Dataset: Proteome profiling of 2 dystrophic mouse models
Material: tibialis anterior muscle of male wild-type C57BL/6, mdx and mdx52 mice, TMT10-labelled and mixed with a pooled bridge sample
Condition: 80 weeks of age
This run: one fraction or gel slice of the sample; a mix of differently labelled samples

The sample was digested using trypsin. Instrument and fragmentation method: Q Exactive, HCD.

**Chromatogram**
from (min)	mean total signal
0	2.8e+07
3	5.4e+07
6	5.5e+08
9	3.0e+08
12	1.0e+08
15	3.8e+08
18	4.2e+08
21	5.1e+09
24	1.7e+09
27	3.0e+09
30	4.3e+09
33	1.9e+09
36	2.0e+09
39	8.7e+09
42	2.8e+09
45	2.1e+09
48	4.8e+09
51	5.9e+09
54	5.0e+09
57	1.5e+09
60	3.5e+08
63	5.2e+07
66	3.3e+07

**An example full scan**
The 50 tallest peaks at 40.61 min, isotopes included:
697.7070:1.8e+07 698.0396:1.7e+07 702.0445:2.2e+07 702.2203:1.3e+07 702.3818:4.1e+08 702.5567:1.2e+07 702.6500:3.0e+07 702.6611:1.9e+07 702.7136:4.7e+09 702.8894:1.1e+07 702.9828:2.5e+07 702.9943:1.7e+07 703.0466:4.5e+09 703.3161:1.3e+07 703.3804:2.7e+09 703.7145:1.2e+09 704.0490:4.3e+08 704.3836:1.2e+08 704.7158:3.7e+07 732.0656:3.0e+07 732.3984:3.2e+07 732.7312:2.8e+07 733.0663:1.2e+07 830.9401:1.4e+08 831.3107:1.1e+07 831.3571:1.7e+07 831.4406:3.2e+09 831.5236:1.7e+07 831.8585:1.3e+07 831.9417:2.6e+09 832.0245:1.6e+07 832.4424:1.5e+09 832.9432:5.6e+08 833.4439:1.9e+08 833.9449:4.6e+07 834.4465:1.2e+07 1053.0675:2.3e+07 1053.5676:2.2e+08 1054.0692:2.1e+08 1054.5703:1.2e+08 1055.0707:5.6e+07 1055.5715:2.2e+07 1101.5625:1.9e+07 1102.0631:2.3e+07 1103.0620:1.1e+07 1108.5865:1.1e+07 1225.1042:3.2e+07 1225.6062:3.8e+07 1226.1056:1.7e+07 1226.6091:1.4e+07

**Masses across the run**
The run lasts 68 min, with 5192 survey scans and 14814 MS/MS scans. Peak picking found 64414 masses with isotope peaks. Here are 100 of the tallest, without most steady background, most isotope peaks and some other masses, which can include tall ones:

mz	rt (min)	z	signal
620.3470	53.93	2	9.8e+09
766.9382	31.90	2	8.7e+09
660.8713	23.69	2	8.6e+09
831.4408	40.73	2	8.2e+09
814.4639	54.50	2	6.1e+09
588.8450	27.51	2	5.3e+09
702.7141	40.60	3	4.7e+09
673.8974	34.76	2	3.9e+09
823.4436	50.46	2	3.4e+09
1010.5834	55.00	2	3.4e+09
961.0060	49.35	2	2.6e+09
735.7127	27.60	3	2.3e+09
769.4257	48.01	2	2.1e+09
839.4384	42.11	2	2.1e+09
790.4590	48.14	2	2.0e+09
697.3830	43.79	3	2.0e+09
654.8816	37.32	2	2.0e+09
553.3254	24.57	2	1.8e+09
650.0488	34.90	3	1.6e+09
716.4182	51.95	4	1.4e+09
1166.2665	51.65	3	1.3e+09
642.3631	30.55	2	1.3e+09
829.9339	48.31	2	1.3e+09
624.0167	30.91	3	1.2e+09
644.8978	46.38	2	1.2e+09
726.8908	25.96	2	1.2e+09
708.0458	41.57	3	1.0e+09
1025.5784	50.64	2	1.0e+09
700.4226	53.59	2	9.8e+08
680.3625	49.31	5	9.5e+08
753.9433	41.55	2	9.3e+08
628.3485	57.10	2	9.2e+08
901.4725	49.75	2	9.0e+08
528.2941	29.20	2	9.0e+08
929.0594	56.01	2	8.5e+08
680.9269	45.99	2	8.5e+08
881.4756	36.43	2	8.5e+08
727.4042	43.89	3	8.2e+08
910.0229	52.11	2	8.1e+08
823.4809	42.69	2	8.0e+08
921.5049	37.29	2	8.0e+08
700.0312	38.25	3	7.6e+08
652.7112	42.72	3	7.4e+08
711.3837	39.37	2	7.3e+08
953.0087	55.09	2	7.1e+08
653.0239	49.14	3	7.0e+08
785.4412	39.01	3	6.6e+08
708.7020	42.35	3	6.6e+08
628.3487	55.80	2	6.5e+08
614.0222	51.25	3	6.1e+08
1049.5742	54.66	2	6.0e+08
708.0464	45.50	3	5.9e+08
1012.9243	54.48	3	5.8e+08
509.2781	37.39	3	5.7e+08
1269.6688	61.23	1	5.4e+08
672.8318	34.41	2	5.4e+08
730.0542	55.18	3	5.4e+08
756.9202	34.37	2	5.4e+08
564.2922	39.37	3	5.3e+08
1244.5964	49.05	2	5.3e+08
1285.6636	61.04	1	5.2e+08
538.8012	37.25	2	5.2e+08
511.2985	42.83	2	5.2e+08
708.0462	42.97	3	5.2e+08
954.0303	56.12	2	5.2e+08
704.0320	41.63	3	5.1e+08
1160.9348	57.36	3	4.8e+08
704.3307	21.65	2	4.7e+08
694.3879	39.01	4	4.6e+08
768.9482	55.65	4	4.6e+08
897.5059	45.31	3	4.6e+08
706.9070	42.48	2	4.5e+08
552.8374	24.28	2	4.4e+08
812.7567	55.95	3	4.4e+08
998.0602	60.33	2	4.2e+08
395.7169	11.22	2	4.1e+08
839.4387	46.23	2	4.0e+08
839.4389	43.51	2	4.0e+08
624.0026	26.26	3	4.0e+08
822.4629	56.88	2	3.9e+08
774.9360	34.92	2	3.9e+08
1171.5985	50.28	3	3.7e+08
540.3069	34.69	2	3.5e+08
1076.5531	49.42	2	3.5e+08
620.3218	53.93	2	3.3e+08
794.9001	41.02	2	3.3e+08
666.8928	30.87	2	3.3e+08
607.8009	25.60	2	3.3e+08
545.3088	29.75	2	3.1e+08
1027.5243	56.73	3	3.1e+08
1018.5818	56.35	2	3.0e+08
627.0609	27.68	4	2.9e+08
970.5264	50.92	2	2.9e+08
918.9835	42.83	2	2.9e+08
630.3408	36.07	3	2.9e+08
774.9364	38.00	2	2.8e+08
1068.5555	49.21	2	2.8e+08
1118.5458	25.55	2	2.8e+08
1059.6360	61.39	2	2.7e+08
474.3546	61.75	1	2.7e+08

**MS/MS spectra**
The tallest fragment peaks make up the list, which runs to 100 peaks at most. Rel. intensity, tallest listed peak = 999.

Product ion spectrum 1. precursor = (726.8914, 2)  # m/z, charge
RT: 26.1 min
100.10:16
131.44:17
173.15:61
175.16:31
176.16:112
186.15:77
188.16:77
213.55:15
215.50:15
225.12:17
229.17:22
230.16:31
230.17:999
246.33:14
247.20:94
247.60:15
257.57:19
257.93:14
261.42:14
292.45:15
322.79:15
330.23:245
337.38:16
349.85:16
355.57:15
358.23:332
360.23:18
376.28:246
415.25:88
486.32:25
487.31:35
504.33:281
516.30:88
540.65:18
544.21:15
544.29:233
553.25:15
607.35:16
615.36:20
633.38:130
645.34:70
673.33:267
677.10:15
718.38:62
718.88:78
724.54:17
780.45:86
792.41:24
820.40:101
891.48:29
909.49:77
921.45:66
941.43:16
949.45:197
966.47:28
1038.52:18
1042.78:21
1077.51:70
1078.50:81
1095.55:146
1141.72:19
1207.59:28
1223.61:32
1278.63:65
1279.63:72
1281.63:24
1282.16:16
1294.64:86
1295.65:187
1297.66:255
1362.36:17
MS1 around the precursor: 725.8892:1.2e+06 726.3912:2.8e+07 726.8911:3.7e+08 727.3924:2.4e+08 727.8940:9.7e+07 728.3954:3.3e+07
Explained peaks:
376.28,y1 +K(+229.16)
504.33,y2 +Q
633.38,y3 +E
780.45,y4 +F
909.49,y5 +E
1038.52,y6 +E
1095.55,y7 +G
358.23,b1 +(+229.16)-Q
415.25,b2 +G
544.29,b3 +E
673.33,b4 +E
820.40,b5 +F
949.45,b6 +E
1077.51,b7 +Q
486.32,y2-H2O
487.31,y2-NH3
615.36,y3-H2O
891.48,y5-H2O
330.23,a1
516.30,a3
645.34,a4
792.41,a5
921.45,a6
718.38,prec-NH3^2
230.17,whole tag
718.88,prec-NH3^2 isotope
1078.50,b7 isotope
Match: (+229.16)-QGEEFEQK(+229.16), 0.99
Protein: Adenylate kinase isoenzyme 1 (Ak1, Q9R0Y5)

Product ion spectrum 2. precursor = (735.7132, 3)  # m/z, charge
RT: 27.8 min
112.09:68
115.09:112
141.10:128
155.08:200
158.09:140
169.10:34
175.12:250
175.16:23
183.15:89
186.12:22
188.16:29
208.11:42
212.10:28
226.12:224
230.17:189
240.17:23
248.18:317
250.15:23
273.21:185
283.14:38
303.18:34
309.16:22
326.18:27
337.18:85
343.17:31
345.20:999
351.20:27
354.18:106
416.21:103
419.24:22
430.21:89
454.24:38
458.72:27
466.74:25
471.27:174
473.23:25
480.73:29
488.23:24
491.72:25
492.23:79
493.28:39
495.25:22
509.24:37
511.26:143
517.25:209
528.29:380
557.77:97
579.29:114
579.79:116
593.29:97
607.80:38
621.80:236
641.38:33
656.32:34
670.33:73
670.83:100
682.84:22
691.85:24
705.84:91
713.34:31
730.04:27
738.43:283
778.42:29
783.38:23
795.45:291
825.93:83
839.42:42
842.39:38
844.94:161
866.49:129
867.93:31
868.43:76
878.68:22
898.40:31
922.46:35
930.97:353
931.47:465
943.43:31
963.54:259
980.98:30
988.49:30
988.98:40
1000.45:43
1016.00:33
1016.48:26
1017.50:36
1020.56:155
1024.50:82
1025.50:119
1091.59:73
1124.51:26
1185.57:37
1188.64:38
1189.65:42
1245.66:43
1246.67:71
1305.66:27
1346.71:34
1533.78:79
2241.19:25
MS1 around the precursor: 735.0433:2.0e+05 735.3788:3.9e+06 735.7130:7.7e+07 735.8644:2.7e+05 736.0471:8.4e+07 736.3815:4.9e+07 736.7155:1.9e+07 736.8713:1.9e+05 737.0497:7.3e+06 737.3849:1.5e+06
Explained peaks:
175.12,y1 +R
303.18,y3 +GA
471.27,y5 +PA
528.29,y6 +G
641.38,y7 +I
738.43,y8 +P
795.45,y9 +G
866.49,y10 +A
963.54,y11 +P
1020.56,y12 +G
1091.59,y13 +A
1188.64,y14 +P
1245.66,y15 +G
1346.71,y16 +T
844.94,y19^2 +RGE
930.97,y21^2 +GD
345.20,b1 +(+229.16)-N(+0.98)
517.25,b3 +GD
337.18,b4^2 +R
430.21,b6^2 +GE
480.73,b7^2 +T
509.24,b8^2 +G
557.77,b9^2 +P
1185.57,b10 +A
593.29,b10^2
621.80,b11^2 +G
670.33,b12^2 +P
705.84,b13^2 +A
839.42,b16^2 +GPI
867.93,b17^2 +G
158.09,y1-NH3
454.24,y5-NH3
511.26,y6-NH3
778.42,y9-NH3
922.46,y21-NH3^2
656.32,b4-NH3
713.34,b5-NH3
842.39,b6-NH3
943.43,b7-NH3
1000.45,b8-NH3
730.04,prec-NH3^3
141.10,int PA-CO
155.08,int GP
169.10,int PA
226.12,int GPA
283.14,int GPAG
343.17,int RGE
493.28,int PAGPIG
112.09,immonium R-NH3
230.17,whole tag
670.83,b12^2 isotope
931.47,y21^2 isotope
1189.65,y14 isotope
Match: (+229.16)-N(+0.98)GDRGETGPAGPAGPIGPAGAR, 0.99
Protein: Collagen alpha-1(I) chain (Col1a1, P11087)

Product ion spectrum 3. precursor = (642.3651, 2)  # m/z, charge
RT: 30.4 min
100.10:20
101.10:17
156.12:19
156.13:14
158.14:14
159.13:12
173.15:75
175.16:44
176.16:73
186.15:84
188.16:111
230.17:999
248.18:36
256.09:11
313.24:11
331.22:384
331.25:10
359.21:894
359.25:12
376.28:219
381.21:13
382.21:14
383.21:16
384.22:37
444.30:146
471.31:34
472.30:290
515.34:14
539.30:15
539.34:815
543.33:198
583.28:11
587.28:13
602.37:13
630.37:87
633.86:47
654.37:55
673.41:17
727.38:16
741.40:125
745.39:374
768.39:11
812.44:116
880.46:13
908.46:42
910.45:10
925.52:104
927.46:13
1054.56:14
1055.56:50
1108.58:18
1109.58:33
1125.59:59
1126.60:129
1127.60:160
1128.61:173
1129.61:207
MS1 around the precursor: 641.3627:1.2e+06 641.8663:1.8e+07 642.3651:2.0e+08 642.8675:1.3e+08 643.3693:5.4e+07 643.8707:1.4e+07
Explained peaks:
376.28,y1 +K(+229.16)
539.34,y2 +Y
654.37,y3 +D
741.40,y4 +S
812.44,y5 +A
925.52,y6 +I
359.21,b1 +(+229.16)-E
472.30,b2 +I
543.33,b3 +A
630.37,b4 +S
745.39,b5 +D
908.46,b6 +Y
359.25,y1-NH3
727.38,b5-H2O
331.22,a1
444.30,a2
515.34,a3
602.37,a4
880.46,a6
230.17,whole tag
Match: (+229.16)-EIASDYK(+229.16), 0.99
Protein: Nebulin (Neb, A0A571BF58)

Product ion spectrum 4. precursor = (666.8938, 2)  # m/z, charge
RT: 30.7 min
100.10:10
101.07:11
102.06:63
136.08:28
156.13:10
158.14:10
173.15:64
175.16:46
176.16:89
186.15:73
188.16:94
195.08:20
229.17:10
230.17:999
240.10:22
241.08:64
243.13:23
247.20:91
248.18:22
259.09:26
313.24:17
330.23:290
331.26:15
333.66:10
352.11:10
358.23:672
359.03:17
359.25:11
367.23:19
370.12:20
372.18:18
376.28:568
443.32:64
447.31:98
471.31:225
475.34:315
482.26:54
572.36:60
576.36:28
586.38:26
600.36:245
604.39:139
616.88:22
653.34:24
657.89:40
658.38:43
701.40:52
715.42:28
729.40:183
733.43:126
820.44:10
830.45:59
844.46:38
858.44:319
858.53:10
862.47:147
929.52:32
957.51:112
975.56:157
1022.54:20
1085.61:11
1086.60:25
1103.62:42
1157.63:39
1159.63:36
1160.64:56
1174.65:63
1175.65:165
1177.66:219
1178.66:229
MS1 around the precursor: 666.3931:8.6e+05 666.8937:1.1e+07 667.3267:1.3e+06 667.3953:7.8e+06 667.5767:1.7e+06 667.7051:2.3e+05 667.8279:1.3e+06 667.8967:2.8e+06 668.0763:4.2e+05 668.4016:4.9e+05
Explained peaks:
376.28,y1 +K(+229.16)
475.34,y2 +V
604.39,y3 +E
733.43,y4 +E
862.47,y5 +E
975.56,y6 +L
358.23,b1 +(+229.16)-Q
471.31,b2 +L
600.36,b3 +E
729.40,b4 +E
858.44,b5 +E
957.51,b6 +V
359.25,y1-NH3
586.38,y3-H2O
715.42,y4-H2O
844.46,y5-H2O
330.23,a1
443.32,a2
572.36,a3
701.40,a4
830.45,a5
929.52,a6
657.89,prec-H2O^2
658.38,prec-NH3^2
241.08,int EE-H2O
243.13,int LE
259.09,int EE
372.18,int LEE
101.07,immonium Q
102.06,immonium E
230.17,whole tag
Match: (+229.16)-QLEEEVK(+229.16), 0.99
Protein: Myosin-2 (Myh2, G3UW82) (or a close relative)

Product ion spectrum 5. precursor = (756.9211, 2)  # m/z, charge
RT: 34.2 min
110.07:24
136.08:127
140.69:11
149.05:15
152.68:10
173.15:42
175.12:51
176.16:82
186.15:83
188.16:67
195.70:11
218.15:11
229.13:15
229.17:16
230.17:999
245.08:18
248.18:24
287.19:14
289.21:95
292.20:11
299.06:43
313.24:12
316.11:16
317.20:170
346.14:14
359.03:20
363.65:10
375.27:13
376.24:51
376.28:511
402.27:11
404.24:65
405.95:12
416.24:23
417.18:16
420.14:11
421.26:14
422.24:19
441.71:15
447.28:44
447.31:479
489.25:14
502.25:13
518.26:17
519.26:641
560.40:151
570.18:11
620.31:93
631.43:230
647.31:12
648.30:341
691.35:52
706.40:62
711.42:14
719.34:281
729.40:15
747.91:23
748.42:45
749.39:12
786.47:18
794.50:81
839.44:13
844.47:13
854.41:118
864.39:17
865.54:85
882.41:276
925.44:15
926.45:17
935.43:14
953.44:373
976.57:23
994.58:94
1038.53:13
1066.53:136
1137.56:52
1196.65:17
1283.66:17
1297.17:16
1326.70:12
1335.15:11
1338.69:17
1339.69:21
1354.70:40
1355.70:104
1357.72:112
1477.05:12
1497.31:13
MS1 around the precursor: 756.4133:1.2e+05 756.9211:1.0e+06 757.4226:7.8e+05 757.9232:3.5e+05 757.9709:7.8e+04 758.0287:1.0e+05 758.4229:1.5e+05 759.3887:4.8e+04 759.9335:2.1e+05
Explained peaks:
376.28,y1 +K(+229.16)
447.31,y2 +A
560.40,y3 +I
631.43,y4 +A
794.50,y5 +Y
865.54,y6 +A
994.58,y7 +E
1196.65,y9 +SD
317.20,b1 +(+229.16)-S
404.24,b2 +S
519.26,b3 +D
648.30,b4 +E
719.34,b5 +A
882.41,b6 +Y
953.44,b7 +A
1066.53,b8 +I
1137.56,b9 +A
976.57,y7-H2O
864.39,b6-H2O
935.43,b7-H2O
289.21,a1
376.24,a2
620.31,a4
691.35,a5
854.41,a6
925.44,a7
1038.53,a8
747.91,prec-H2O^2
245.08,int DE
316.11,int DEA
136.08,immonium Y
230.17,whole tag
926.45,a7 isotope
Match: (+229.16)-SSDEAYAIAK(+229.16), 0.99
Protein: Succinate--CoA ligase [ADP-forming] subunit beta, mitochondrial (Sucla2, Q9Z2I9)

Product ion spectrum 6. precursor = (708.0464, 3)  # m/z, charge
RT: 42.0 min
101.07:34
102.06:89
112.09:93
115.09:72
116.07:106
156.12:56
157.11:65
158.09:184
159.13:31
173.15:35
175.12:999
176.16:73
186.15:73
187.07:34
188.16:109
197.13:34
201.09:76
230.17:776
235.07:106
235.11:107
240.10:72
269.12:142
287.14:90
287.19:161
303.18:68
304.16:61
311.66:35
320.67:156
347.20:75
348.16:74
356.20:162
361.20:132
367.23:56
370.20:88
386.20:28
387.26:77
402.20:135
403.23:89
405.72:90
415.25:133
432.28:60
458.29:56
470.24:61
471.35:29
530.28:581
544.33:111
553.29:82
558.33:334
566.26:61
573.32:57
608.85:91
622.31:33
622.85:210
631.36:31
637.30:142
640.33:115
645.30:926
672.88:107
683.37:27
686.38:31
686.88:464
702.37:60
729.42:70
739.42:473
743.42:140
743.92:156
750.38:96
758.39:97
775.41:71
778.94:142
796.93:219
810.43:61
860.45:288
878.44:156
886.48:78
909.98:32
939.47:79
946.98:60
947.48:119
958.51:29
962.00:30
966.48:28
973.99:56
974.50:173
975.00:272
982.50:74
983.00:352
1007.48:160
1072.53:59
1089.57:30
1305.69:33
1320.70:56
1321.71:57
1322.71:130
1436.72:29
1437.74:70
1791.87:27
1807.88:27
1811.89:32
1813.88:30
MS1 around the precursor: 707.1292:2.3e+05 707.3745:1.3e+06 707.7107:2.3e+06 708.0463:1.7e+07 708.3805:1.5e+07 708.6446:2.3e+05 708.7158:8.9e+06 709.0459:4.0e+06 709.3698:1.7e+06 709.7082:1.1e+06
Explained peaks:
175.12,y1 +R
304.16,y2 +E
403.23,y3 +V
566.26,y4 +M(+31.99)
637.30,y5 +A
750.38,y6 +L
878.44,y7 +Q
1007.48,y8 +E
739.42,y10^2 +LK(+229.16)
796.93,y11^2 +D
287.19,b1 +(+229.16)-G
415.25,b2 +Q
530.28,b3 +D
645.30,b4 +D
758.39,b5 +L
558.33,b6^2 +K(+229.16)
622.85,b7^2 +E
686.88,b8^2 +Q
743.42,b9^2 +L
778.94,b10^2 +A
860.45,b11^2 +M(+31.99)
157.11,y1-H2O
158.09,y1-NH3
287.14,y2-NH3
386.20,y3-NH3
387.26,a2
702.37,prec-NH3^3
235.07,int AM(+31.99)
348.16,int LAM(+31.99)
471.35,int LK(+229.16)
101.07,immonium Q
102.06,immonium E
112.09,immonium R-NH3
230.17,whole tag
743.92,b9^2 isotope
Match: (+229.16)-GQDDLK(+229.16)EQLAM(+31.99)VER, 0.90
Protein: Myosin-4 (Myh4, Q5SX39)

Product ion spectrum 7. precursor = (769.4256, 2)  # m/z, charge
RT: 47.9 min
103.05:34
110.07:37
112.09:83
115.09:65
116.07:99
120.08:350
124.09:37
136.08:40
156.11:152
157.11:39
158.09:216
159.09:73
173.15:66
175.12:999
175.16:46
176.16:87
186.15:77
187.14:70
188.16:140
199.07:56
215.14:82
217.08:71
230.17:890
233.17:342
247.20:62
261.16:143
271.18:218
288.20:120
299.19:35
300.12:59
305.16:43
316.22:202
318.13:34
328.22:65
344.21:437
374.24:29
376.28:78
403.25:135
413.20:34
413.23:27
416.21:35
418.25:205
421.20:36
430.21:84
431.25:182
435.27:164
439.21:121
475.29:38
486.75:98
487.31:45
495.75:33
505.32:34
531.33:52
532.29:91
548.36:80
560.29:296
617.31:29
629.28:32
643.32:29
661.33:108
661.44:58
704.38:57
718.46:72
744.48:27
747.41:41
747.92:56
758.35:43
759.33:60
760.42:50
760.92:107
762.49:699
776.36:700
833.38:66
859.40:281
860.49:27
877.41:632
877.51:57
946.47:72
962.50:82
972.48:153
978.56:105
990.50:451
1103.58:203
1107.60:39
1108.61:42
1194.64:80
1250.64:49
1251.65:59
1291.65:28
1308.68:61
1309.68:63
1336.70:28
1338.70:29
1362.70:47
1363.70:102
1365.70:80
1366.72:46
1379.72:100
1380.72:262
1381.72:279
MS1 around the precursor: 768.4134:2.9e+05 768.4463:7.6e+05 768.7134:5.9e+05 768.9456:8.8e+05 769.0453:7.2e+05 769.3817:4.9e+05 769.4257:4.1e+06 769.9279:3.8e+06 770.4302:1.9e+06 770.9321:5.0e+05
Explained peaks:
175.12,y1 +R
288.20,y2 +I
435.27,y3 +F
548.36,y4 +I
661.44,y5 +I
762.49,y6 +T
877.51,y7 +D
978.56,y8 +T
1107.60,y9 +E
1194.64,y10 +S
344.21,b1 +(+229.16)-N
431.25,b2 +S
560.29,b3 +E
661.33,b4 +T
776.36,b5 +D
877.41,b6 +T
990.50,b7 +I
1103.58,b8 +I
1250.64,b9 +F
157.11,y1-H2O
158.09,y1-NH3
271.18,y2-NH3
418.25,y3-NH3
531.33,y4-NH3
744.48,y6-H2O
860.49,y7-NH3
413.23,b2-H2O
643.32,b4-H2O
758.35,b5-H2O
759.33,b5-NH3
859.40,b6-H2O
972.48,b7-H2O
316.22,a1
403.25,a2
532.29,a3
962.50,a7
760.42,prec-H2O^2
760.92,prec-NH3^2
187.14,int TI-CO
199.07,int SE-H2O
215.14,int TI
217.08,int SE
233.17,int IF-CO
261.16,int IF
300.12,int SET-H2O
318.13,int SET
328.22,int TII
374.24,int IIF
475.29,int TIIF
112.09,immonium R-NH3
120.08,immonium F
230.17,whole tag
1108.61,y9 isotope
1251.65,b9 isotope
Match: (+229.16)-NSETDTIIFIR, 0.99
Protein: Myosin-binding protein C, slow-type (Mybpc1, Q6P6L5)

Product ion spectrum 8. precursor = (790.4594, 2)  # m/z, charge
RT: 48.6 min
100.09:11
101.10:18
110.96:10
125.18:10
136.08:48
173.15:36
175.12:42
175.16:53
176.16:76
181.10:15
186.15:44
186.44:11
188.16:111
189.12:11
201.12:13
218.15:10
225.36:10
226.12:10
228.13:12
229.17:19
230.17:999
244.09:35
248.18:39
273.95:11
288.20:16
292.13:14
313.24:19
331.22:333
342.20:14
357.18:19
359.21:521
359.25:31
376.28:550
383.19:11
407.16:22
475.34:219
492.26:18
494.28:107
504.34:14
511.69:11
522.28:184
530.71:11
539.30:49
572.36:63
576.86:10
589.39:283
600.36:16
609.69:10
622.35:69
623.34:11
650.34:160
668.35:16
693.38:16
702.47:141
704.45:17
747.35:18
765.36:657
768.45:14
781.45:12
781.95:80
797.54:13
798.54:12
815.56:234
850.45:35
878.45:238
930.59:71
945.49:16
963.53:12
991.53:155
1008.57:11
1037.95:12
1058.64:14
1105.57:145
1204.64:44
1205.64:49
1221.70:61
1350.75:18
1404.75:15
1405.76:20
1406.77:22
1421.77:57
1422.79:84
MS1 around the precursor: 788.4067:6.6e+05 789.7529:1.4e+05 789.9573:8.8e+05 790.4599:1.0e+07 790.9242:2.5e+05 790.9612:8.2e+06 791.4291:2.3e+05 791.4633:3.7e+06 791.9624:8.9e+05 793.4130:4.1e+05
Explained peaks:
376.28,y1 +K(+229.16)
475.34,y2 +V
589.39,y3 +N
702.47,y4 +L
815.56,y5 +L
930.59,y6 +D
1058.64,y7 +Q
1221.70,y8 +Y
359.21,b1 +(+229.16)-E
522.28,b2 +Y
650.34,b3 +Q
765.36,b4 +D
878.45,b5 +L
991.53,b6 +L
1105.57,b7 +N
1204.64,b8 +V
359.25,y1-NH3
572.36,y3-NH3
798.54,y5-NH3
747.35,b4-H2O
331.22,a1
494.28,a2
622.35,a3
850.45,a5
781.45,prec-H2O^2
781.95,prec-NH3^2
228.13,int LN
244.09,int QD
292.13,int YQ
342.20,int DLL
357.18,int QDL
407.16,int YQD
136.08,immonium Y
230.17,whole tag
1205.64,b8 isotope
Match: (+229.16)-EYQDLLNVK(+229.16), 0.99
Protein: Desmin (Des, P31001) (or a close relative)

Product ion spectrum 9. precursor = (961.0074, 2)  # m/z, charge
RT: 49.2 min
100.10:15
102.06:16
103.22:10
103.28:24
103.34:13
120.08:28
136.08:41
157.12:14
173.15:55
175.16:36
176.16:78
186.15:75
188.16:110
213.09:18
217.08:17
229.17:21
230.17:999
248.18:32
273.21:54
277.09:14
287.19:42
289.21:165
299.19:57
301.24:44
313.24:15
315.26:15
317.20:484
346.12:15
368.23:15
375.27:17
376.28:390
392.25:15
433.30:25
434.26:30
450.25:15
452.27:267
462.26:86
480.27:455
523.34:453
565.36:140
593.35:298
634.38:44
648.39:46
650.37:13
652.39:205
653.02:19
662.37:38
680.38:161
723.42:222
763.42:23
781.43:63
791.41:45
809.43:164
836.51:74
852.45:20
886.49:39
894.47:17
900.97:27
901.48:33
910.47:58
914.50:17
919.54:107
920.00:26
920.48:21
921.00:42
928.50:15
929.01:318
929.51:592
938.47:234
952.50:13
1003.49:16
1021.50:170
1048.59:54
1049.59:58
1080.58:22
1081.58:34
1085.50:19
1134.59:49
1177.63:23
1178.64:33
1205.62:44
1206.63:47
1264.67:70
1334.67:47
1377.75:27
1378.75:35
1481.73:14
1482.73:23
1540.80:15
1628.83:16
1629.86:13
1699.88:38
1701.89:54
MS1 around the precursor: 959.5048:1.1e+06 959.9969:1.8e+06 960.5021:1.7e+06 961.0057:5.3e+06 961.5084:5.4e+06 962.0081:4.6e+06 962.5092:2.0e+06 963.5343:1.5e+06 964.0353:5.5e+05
Explained peaks:
376.28,y1 +K(+229.16)
523.34,y2 +F
652.39,y3 +E
723.42,y4 +A
836.51,y5 +I
317.20,b1 +(+229.16)-S
480.27,b2 +Y
593.35,b3 +L
680.38,b4 +S
809.43,b5 +E
938.47,b6 +E
1085.50,b7 +M(+15.99)
634.38,y3-H2O
919.54,y6-CH4SO
1048.59,y7-CH4SO
1177.63,y8-CH4SO
1264.67,y9-CH4SO
1377.75,y10-CH4SO
1540.80,y11-CH4SO
462.26,b2-H2O
662.37,b4-H2O
791.41,b5-H2O
1021.50,b7-CH4SO
1134.59,b8-CH4SO
1205.62,b9-CH4SO
1334.67,b10-CH4SO
1481.73,b11-CH4SO
289.21,a1
452.27,a2
565.36,a3
781.43,a5
910.47,a6
929.01,prec-CH4SO^2
952.50,prec-NH3^2
217.08,int SE
277.09,int EM(+15.99)
346.12,int SEE
102.06,immonium E
120.08,immonium F
136.08,immonium Y
230.17,whole tag
929.51,prec-CH4SO^2 isotope
1049.59,y7-CH4SO isotope
1206.63,b9-CH4SO isotope
1378.75,y10-CH4SO isotope
1482.73,b11-CH4SO isotope
Match: (+229.16)-SYLSEEM(+15.99)IAEFK(+229.16), 0.99
Protein: Troponin C, skeletal muscle (Tnnc2, P20801)

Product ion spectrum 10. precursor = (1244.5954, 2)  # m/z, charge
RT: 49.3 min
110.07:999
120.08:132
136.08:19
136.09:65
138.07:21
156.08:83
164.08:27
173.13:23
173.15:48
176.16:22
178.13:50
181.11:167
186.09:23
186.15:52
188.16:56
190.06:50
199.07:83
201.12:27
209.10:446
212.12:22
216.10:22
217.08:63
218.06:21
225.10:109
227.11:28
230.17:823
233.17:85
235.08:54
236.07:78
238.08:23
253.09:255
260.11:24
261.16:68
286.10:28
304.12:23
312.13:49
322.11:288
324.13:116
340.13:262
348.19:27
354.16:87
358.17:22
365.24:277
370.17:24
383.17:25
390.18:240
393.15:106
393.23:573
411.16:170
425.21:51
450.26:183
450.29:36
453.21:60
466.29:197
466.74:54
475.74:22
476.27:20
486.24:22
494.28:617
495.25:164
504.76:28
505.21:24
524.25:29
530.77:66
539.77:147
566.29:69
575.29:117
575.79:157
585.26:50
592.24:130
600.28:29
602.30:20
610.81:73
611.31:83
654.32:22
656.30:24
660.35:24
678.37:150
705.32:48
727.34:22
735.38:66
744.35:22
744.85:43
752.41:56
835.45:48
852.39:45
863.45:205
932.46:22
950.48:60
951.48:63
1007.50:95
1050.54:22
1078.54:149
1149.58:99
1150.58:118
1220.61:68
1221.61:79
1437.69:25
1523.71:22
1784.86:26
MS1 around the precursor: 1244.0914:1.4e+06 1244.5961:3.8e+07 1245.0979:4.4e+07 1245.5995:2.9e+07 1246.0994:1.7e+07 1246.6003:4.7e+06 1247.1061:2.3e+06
Explained peaks:
390.18,y3 +HAY
505.21,y4 +N(+0.98)
592.24,y5 +S
705.32,y6 +I
852.39,y7 +F
393.23,b1 +(+229.16)-Y
494.28,b2 +T
678.37,b4 +PS
735.38,b5 +G
863.45,b6 +Q
950.48,b7 +S
1007.50,b8 +G
1078.54,b9 +A
1149.58,b10 +A
1220.61,b11 +A
1523.71,b14 +SES
476.27,b2-H2O
660.35,b4-H2O
932.46,b7-H2O
365.24,a1
466.29,a2
835.45,a6
1050.54,a9
173.13,int SL-CO
181.11,int HA-CO
186.09,int GQ
199.07,int SE-H2O
201.12,int SL
209.10,int HA
216.10,int QS
217.08,int SE
225.10,int N(+0.98)H-CO
233.17,int LF-CO
253.09,int N(+0.98)H
261.16,int LF
286.10,int SES-H2O
304.12,int SES
322.11,int SN(+0.98)H-H2O
324.13,int N(+0.98)HA
340.13,int SN(+0.98)H
348.19,int SLF
370.17,int PSGQ
411.16,int SN(+0.98)HA
453.21,int ISN(+0.98)H
110.07,immonium H
120.08,immonium F
136.08,immonium Y
230.17,whole tag
951.48,b7 isotope
1150.58,b10 isotope
1221.61,b11 isotope
Match: (+229.16)-YTPSGQSGAAASESLFISN(+0.98)HAY, 0.99
Protein: Fructose-bisphosphate aldolase A (Aldoa, P05064)

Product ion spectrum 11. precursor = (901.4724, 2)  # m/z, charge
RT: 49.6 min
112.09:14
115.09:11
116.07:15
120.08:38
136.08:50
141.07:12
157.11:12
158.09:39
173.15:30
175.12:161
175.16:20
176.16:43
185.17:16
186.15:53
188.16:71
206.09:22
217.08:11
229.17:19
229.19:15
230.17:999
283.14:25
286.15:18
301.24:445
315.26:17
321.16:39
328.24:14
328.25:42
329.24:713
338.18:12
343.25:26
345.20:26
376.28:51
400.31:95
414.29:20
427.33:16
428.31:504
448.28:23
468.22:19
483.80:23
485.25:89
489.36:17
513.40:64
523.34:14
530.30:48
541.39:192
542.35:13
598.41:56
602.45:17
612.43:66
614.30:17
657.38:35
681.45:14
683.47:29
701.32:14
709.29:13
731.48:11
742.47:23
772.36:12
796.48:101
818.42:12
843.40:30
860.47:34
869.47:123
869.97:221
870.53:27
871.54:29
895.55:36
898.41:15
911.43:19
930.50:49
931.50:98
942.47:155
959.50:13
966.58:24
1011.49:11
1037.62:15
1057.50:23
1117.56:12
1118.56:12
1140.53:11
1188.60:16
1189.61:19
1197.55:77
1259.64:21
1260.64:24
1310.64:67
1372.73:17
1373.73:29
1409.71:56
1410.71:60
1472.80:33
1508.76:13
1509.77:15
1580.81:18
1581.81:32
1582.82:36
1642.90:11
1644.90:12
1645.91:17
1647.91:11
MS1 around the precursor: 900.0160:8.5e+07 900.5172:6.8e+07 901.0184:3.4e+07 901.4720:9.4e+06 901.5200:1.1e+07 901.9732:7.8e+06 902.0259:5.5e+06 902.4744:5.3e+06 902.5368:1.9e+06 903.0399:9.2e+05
Explained peaks:
175.12,y1 +R
338.18,y2 +Y
485.25,y3 +F
614.30,y4 +E
701.32,y5 +S
772.36,y6 +A
843.40,y7 +A
942.47,y8 +V
1057.50,y9 +D
329.24,b1 +(+229.16)-V
428.31,b2 +V
541.39,b3 +I
598.41,b4 +G
860.47,b6 +M(+15.99)D
157.11,y1-H2O
158.09,y1-NH3
321.16,y2-NH3
468.22,y3-NH3
1140.53,y10-CH4SO
1197.55,y11-CH4SO
1310.64,y12-CH4SO
1409.71,y13-CH4SO
681.45,b5-CH4SO
796.48,b6-CH4SO
895.55,b7-CH4SO
966.58,b8-CH4SO
1037.62,b9-CH4SO
301.24,a1
400.31,a2
513.40,a3
869.47,prec-CH4SO^2
217.08,int SE
112.09,immonium R-NH3
120.08,immonium F
136.08,immonium Y
230.17,whole tag
869.97,prec-CH4SO^2 isotope
1410.71,y13-CH4SO isotope
Match: (+229.16)-VVIGM(+15.99)DVAASEFYR, 0.99
Protein: Beta-enolase (Eno3, P21550) (or a close relative)
Further peaks fit a co-eluting peptide: (+229.16)-VVLAAADLGTEAGVQR/2 at m/z 900.01, with y5 530.30, b4 612.43, b5 683.47, y9 930.50

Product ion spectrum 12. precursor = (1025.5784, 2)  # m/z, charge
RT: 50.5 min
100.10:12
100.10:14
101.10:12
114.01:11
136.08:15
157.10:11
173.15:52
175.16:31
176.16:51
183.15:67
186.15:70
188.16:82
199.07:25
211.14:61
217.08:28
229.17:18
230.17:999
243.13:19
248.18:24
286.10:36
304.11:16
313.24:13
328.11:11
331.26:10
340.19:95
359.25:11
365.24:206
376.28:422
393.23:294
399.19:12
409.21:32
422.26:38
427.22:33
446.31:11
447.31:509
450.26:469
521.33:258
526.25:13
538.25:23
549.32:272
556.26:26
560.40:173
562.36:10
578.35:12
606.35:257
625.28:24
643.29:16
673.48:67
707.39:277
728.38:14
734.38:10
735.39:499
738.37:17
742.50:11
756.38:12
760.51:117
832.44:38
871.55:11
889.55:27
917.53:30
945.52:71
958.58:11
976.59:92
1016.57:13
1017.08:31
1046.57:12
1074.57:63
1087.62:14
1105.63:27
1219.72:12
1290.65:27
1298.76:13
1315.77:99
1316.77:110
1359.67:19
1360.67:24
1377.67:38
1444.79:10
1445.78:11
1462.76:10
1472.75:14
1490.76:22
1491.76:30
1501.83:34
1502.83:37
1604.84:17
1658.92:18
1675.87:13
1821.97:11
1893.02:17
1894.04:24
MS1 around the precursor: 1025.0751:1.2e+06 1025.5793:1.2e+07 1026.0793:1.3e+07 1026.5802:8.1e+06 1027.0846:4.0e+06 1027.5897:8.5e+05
Explained peaks:
376.28,y1 +K(+229.16)
447.31,y2 +A
560.40,y3 +I
673.48,y4 +L
760.51,y5 +S
889.55,y6 +E
976.59,y7 +S
1105.63,y8 +E
1315.77,y10 +PL
1501.83,y12 +GE
393.23,b1 +(+229.16)-Y
450.26,b2 +G
549.32,b3 +V
606.35,b4 +G
735.39,b5 +E
832.44,b6 +P
945.52,b7 +L
1074.57,b8 +E
1290.65,b10 +SE
1377.67,b11 +S
1490.76,b12 +L
359.25,y1-NH3
742.50,y5-H2O
871.55,y6-H2O
958.58,y7-H2O
1087.62,y8-H2O
1359.67,b11-H2O
1472.75,b12-H2O
365.24,a1
422.26,a2
521.33,a3
578.35,a4
707.39,a5
917.53,a7
1046.57,a8
1462.76,a12
1016.57,prec-H2O^2
157.10,int GV
183.15,int PL-CO
199.07,int ES-H2O
211.14,int PL
217.08,int ES
243.13,int LE
286.10,int SES-H2O
304.11,int SES
340.19,int EPL
427.22,int PLES
556.26,int PLESE
643.29,int PLESES
136.08,immonium Y
230.17,whole tag
1017.08,prec-H2O^2 isotope
1316.77,y10 isotope
1360.67,b11-H2O isotope
1491.76,b12 isotope
1502.83,y12 isotope
Match: (+229.16)-YGVGEPLESESLIAK(+229.16), 0.99
Protein: Titin (Ttn, A2ASS6)

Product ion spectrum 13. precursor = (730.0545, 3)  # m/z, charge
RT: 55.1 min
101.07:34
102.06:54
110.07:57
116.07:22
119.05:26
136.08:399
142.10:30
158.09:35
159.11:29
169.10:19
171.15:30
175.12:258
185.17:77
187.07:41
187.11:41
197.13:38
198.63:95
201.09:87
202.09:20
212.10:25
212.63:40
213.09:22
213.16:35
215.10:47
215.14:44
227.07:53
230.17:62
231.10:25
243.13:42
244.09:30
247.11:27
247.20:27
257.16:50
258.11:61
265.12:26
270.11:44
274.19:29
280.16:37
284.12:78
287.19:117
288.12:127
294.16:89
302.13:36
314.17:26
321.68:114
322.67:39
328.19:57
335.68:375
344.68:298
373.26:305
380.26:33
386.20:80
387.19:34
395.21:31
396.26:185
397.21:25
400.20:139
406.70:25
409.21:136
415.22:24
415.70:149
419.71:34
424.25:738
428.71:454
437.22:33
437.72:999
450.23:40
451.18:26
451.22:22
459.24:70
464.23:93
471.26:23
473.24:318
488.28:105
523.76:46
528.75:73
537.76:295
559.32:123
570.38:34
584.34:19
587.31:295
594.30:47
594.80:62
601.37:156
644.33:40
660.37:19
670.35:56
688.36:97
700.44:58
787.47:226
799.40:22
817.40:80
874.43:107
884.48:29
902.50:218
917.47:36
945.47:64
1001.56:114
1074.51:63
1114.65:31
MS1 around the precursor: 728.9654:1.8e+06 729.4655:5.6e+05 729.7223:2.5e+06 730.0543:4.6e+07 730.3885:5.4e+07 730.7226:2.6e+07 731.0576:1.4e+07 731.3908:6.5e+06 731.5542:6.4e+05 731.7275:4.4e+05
Explained peaks:
175.12,y1 +R
274.19,y2 +V
373.26,y3 +V
488.28,y4 +D
601.37,y5 +L
700.44,y6 +V
787.47,y7 +S
902.50,y8 +D
1001.56,y9 +V
1114.65,y10 +L
287.19,b1 +(+229.16)-G
424.25,b2 +H
212.63,b2^2
587.31,b3 +Y
294.16,b3^2
688.36,b4 +T
344.68,b4^2
817.40,b5 +E
409.21,b5^2
874.43,b6 +G
437.72,b6^2
945.47,b7 +A
473.24,b7^2
1074.51,b8 +E
537.76,b8^2
594.30,b9^2 +L
158.09,y1-NH3
257.16,y2-NH3
471.26,y4-NH3
584.34,y5-NH3
884.48,y8-H2O
670.35,b4-H2O
335.68,b4-H2O^2
799.40,b5-H2O
400.20,b5-H2O^2
428.71,b6-H2O^2
464.23,b7-H2O^2
528.75,b8-H2O^2
396.26,a2
559.32,a3
660.37,a4
917.47,a7
159.11,int SV-CO
169.10,int SV-H2O
185.17,int LV-CO
187.07,int EG
187.11,int SV
201.09,int AE
213.09,int TE-H2O
213.16,int LV
215.10,int VD
215.14,int EL-CO
231.10,int TE
243.13,int EL
247.11,int YT-H2O
258.11,int EGA
265.12,int YT
270.11,int TEG-H2O
284.12,int VDS-H2O
288.12,int TEG
302.13,int VDS
314.17,int AEL
328.19,int LVD
415.22,int LVDS
451.18,int YTEG
102.06,immonium E
110.07,immonium H
136.08,immonium Y
230.17,whole tag
594.80,b9^2 isotope
Match: (+229.16)-GHYTEGAELVDSVLDVVR, 0.99
Protein: Tubulin beta-4B chain (Tubb4b, P68372) (or a close relative)

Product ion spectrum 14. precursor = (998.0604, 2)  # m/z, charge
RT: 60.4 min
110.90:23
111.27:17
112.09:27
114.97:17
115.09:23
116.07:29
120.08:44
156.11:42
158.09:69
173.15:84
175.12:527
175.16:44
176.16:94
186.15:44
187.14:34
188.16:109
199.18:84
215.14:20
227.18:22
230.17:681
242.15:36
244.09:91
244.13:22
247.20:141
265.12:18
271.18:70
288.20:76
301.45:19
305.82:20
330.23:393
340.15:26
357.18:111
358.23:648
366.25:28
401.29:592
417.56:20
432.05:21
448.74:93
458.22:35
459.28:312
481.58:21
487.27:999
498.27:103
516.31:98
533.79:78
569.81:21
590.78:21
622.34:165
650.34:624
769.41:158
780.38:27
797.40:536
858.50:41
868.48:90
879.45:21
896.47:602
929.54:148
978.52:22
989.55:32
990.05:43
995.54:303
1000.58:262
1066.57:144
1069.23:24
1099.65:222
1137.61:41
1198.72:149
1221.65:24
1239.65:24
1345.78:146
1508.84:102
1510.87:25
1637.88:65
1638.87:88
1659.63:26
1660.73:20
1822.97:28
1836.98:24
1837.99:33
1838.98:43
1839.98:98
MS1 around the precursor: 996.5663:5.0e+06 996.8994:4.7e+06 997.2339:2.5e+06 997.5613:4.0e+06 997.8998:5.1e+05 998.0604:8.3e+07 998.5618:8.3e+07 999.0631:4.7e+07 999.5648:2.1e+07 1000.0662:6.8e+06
Explained peaks:
175.12,y1 +R
288.20,y2 +I
401.29,y3 +I
516.31,y4 +D
858.50,y7 +TLQ
929.54,y8 +A
1000.58,y9 +A
1099.65,y10 +V
1198.72,y11 +V
1345.78,y12 +F
1508.84,y13 +Y
1637.88,y14 +E
358.23,b1 +(+229.16)-Q
487.27,b2 +E
650.34,b3 +Y
797.40,b4 +F
896.47,b5 +V
995.54,b6 +V
1066.57,b7 +A
1137.61,b8 +A
158.09,y1-NH3
271.18,y2-NH3
780.38,b4-NH3
879.45,b5-NH3
978.52,b6-NH3
330.23,a1
459.28,a2
622.34,a3
769.41,a4
868.48,a5
989.55,prec-NH3^2
187.14,int TL-CO
199.18,int II-CO
215.14,int TL
227.18,int II
242.15,int LQ
244.09,int QD
244.13,int AAT
357.18,int LQD
458.22,int TLQD
112.09,immonium R-NH3
120.08,immonium F
230.17,whole tag
990.05,prec-NH3^2 isotope
Match: (+229.16)-QEYFVVAATLQDIIR, 0.99
Protein: Glycogen phosphorylase, muscle form (Pygm, Q9WUB3) (or a close relative)

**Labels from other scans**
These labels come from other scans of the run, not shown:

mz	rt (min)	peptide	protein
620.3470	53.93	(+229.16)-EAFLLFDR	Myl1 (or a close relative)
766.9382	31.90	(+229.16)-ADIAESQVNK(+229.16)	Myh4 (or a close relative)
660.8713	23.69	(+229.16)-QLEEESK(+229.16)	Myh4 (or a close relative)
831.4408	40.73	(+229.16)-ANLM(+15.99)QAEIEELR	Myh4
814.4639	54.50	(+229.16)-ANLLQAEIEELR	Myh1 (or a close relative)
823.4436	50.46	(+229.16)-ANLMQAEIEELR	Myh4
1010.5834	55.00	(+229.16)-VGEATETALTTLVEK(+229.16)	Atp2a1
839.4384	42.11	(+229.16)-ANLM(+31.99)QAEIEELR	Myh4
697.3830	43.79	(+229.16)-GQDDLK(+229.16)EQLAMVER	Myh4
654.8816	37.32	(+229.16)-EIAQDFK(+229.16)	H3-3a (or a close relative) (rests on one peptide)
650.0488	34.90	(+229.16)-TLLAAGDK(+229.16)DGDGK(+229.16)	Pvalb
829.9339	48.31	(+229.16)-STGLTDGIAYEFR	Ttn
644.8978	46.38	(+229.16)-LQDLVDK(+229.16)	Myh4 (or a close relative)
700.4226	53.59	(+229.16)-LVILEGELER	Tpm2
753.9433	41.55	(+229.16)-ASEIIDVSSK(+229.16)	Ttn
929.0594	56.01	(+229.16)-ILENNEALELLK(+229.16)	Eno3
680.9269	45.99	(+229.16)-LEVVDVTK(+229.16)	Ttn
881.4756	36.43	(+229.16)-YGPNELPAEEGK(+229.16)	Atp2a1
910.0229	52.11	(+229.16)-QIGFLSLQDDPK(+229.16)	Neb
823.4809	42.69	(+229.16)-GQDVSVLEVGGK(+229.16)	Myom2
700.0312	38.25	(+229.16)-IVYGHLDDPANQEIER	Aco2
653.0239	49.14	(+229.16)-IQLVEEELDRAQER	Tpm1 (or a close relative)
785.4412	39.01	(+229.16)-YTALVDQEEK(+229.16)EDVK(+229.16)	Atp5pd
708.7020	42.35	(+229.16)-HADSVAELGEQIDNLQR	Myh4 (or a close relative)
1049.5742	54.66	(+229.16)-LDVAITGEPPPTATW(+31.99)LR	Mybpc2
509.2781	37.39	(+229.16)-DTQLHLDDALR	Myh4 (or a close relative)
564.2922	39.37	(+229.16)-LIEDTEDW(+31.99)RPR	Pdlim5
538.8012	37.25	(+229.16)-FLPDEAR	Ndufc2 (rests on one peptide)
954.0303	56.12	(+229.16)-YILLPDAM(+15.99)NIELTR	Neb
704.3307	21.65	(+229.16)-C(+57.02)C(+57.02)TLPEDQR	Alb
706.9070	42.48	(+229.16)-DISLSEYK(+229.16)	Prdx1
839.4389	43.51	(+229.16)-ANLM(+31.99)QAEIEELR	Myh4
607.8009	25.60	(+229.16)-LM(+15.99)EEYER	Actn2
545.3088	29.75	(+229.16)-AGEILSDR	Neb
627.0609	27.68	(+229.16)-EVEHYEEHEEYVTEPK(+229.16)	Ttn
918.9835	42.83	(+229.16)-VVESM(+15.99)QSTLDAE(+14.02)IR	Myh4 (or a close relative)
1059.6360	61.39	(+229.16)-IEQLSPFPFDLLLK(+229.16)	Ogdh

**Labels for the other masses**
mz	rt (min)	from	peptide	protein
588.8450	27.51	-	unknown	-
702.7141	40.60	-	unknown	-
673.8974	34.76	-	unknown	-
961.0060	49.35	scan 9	(+229.16)-SYLSEEM(+15.99)IAEFK(+229.16)	Tnnc2
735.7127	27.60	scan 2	(+229.16)-N(+0.98)GDRGETGPAGPAGPIGPAGAR	Col1a1
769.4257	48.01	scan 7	(+229.16)-NSETDTIIFIR	Mybpc1
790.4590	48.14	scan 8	(+229.16)-EYQDLLNVK(+229.16)	Des (or a close relative)
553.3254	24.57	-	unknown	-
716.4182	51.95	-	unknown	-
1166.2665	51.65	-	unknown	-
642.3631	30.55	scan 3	(+229.16)-EIASDYK(+229.16)	Neb
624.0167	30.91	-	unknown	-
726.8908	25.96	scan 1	(+229.16)-QGEEFEQK(+229.16)	Ak1
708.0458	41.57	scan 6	(+229.16)-GQDDLK(+229.16)EQLAM(+31.99)VER	Myh4
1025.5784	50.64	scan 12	(+229.16)-YGVGEPLESESLIAK(+229.16)	Ttn
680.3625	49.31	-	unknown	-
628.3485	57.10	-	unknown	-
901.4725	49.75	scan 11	(+229.16)-VVIGM(+15.99)DVAASEFYR	Eno3 (or a close relative)
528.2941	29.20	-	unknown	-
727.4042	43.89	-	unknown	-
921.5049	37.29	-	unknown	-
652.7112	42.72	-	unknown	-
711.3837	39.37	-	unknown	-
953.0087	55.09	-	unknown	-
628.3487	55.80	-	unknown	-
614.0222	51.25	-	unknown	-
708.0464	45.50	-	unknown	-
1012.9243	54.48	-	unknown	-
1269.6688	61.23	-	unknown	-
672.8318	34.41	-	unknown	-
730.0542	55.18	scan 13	(+229.16)-GHYTEGAELVDSVLDVVR	Tubb4b (or a close relative)
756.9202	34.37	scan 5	(+229.16)-SSDEAYAIAK(+229.16)	Sucla2
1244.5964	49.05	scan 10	(+229.16)-YTPSGQSGAAASESLFISN(+0.98)HAY	Aldoa
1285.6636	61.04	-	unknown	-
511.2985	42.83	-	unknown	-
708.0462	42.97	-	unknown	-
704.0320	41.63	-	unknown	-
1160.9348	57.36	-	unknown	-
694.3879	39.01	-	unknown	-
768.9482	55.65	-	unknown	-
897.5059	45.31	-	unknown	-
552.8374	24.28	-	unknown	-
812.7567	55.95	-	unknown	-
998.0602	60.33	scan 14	(+229.16)-QEYFVVAATLQDIIR	Pygm (or a close relative)
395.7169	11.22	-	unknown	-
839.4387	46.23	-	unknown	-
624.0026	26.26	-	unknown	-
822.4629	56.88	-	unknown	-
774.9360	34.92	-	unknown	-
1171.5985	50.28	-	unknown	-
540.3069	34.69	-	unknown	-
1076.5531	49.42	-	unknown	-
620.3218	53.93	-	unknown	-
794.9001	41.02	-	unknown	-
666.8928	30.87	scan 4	(+229.16)-QLEEEVK(+229.16)	Myh2 (or a close relative)
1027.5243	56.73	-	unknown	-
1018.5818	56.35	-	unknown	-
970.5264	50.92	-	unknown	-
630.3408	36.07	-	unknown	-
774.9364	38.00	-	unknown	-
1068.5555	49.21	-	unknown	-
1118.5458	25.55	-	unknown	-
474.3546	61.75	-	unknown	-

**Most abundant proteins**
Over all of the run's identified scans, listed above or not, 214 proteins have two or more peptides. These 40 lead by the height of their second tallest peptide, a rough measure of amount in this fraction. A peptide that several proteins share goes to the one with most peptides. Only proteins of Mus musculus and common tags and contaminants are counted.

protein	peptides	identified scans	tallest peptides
Myosin-4 (Myh4, Q5SX39)	78	195	8.7e+09 8.6e+09 8.2e+09
Titin (Ttn, A2ASS6)	189	221	1.3e+09 1.0e+09 9.3e+08
Nebulin (Neb, A0A571BF58)	47	59	1.3e+09 8.7e+08 8.1e+08
Sarcoplasmic/endoplasmic reticulum calcium ATPase 1 (Atp2a1, Q8R429)	18	30	3.4e+09 8.5e+08 5.1e+07
Beta-enolase (Eno3, P21550)	12	18	9.0e+08 8.5e+08 2.3e+07
Actin, alpha skeletal muscle (Acta1, P68134)	10	19	3.2e+08 2.2e+08 2.0e+08
Collagen alpha-1(I) chain (Col1a1, P11087)	4	9	2.3e+09 2.1e+08 4.8e+06
Parvalbumin alpha (Pvalb, P32848)	5	10	1.6e+09 1.4e+08 4.2e+07
Creatine kinase M-type (Ckm, P07310)	10	12	1.4e+08 9.4e+07 8.2e+07
Tropomyosin alpha-1 chain (Tpm1, P58771)	25	36	7.0e+08 9.2e+07 6.4e+07
AMP deaminase 1 (Ampd1, Q3V1D3)	6	11	1.2e+08 9.1e+07 5.4e+07
Albumin (Alb, P07724)	9	10	4.7e+08 9.0e+07 2.5e+07
ATP synthase peripheral stalk subunit F6, mitochondrial (Atp5pf, P97450)	3	4	1.2e+08 8.8e+07 2.0e+07
Myosin regulatory light chain 11 (Myl11, P97457)	14	24	2.1e+08 8.0e+07 5.4e+07
Glycogen phosphorylase, muscle form (Pygm, Q9WUB3)	12	13	4.2e+08 7.8e+07 4.1e+07
Fructose-bisphosphate aldolase A (Aldoa, P05064)	11	15	5.3e+08 7.7e+07 4.6e+07
Triosephosphate isomerase (Tpi1, P17751)	3	5	1.1e+08 7.6e+07 1.9e+06
Troponin T, fast skeletal muscle (Tnnt3, Q9QZ47)	6	8	1.0e+08 6.9e+07 6.8e+07
Pyruvate kinase PKM (Pkm, P52480)	8	11	7.7e+07 6.4e+07 1.6e+07
ADP/ATP translocase 1 (Slc25a4, P48962)	3	4	1.8e+08 6.1e+07 1.8e+06
Collagen alpha-3(VI) chain (Col6a3, E9PWQ3)	5	7	8.1e+07 5.9e+07 3.6e+07
Tropomyosin beta chain (Tpm2, P58774)	6	7	9.8e+08 5.5e+07 6.6e+06
Malate dehydrogenase, cytoplasmic (Mdh1, P14152)	4	5	2.6e+08 5.5e+07 2.6e+07
Laminin subunit beta-2 (Lamb2, Q61292)	3	3	6.2e+07 5.5e+07 7.8e+05
Phosphorylase b kinase regulatory subunit beta (Phkb, Q7TSH2)	2	4	1.3e+08 5.1e+07
Plectin (Plec, Q9QXS1)	25	25	1.8e+08 4.7e+07 3.4e+07
Aconitate hydratase, mitochondrial (Aco2, Q99KI0)	9	17	7.6e+08 4.7e+07 3.5e+07
Protein NDRG2 (Ndrg2, Q9QYG0)	2	4	1.2e+08 4.7e+07
Desmin (Des, P31001)	10	15	2.0e+09 4.3e+07 2.8e+07
Myosin light polypeptide 6 (Myl6, Q60605)	3	4	6.1e+07 4.3e+07 3.5e+06
LIM domain-binding protein 3 (Ldb3, Q9JKS4)	3	8	1.1e+08 4.1e+07 2.7e+06
Myosin-1 (Myh1, Q5SX40)	21	38	6.1e+09 3.9e+07 3.5e+07
Myosin-binding protein C, fast-type (Mybpc2, Q5XKE0)	16	21	6.0e+08 3.8e+07 2.3e+07
Filamin-C (Flnc, Q8VHX6)	8	8	7.8e+07 3.7e+07 1.5e+07
Myomesin 2 (Myom2, Q14BI5)	13	18	8.0e+08 3.2e+07 1.5e+07
Annexin A6 (Anxa6, P14824)	7	10	8.8e+07 3.2e+07 2.4e+07
Myosin-binding protein C, slow-type (Mybpc1, Q6P6L5)	9	12	2.1e+09 3.0e+07 9.7e+06
Striated muscle-specific serine/threonine-protein kinase (Speg, Q62407)	2	4	4.1e+07 3.0e+07
Keratin, type II cytoskeletal 2 epidermal (KRT2, P35908, Homo sapiens), a common contaminant	3	3	1.8e+08 2.9e+07 4.2e+06
Fumarate hydratase, mitochondrial (Fh, P97807)	3	8	2.1e+08 2.8e+07 2.5e+06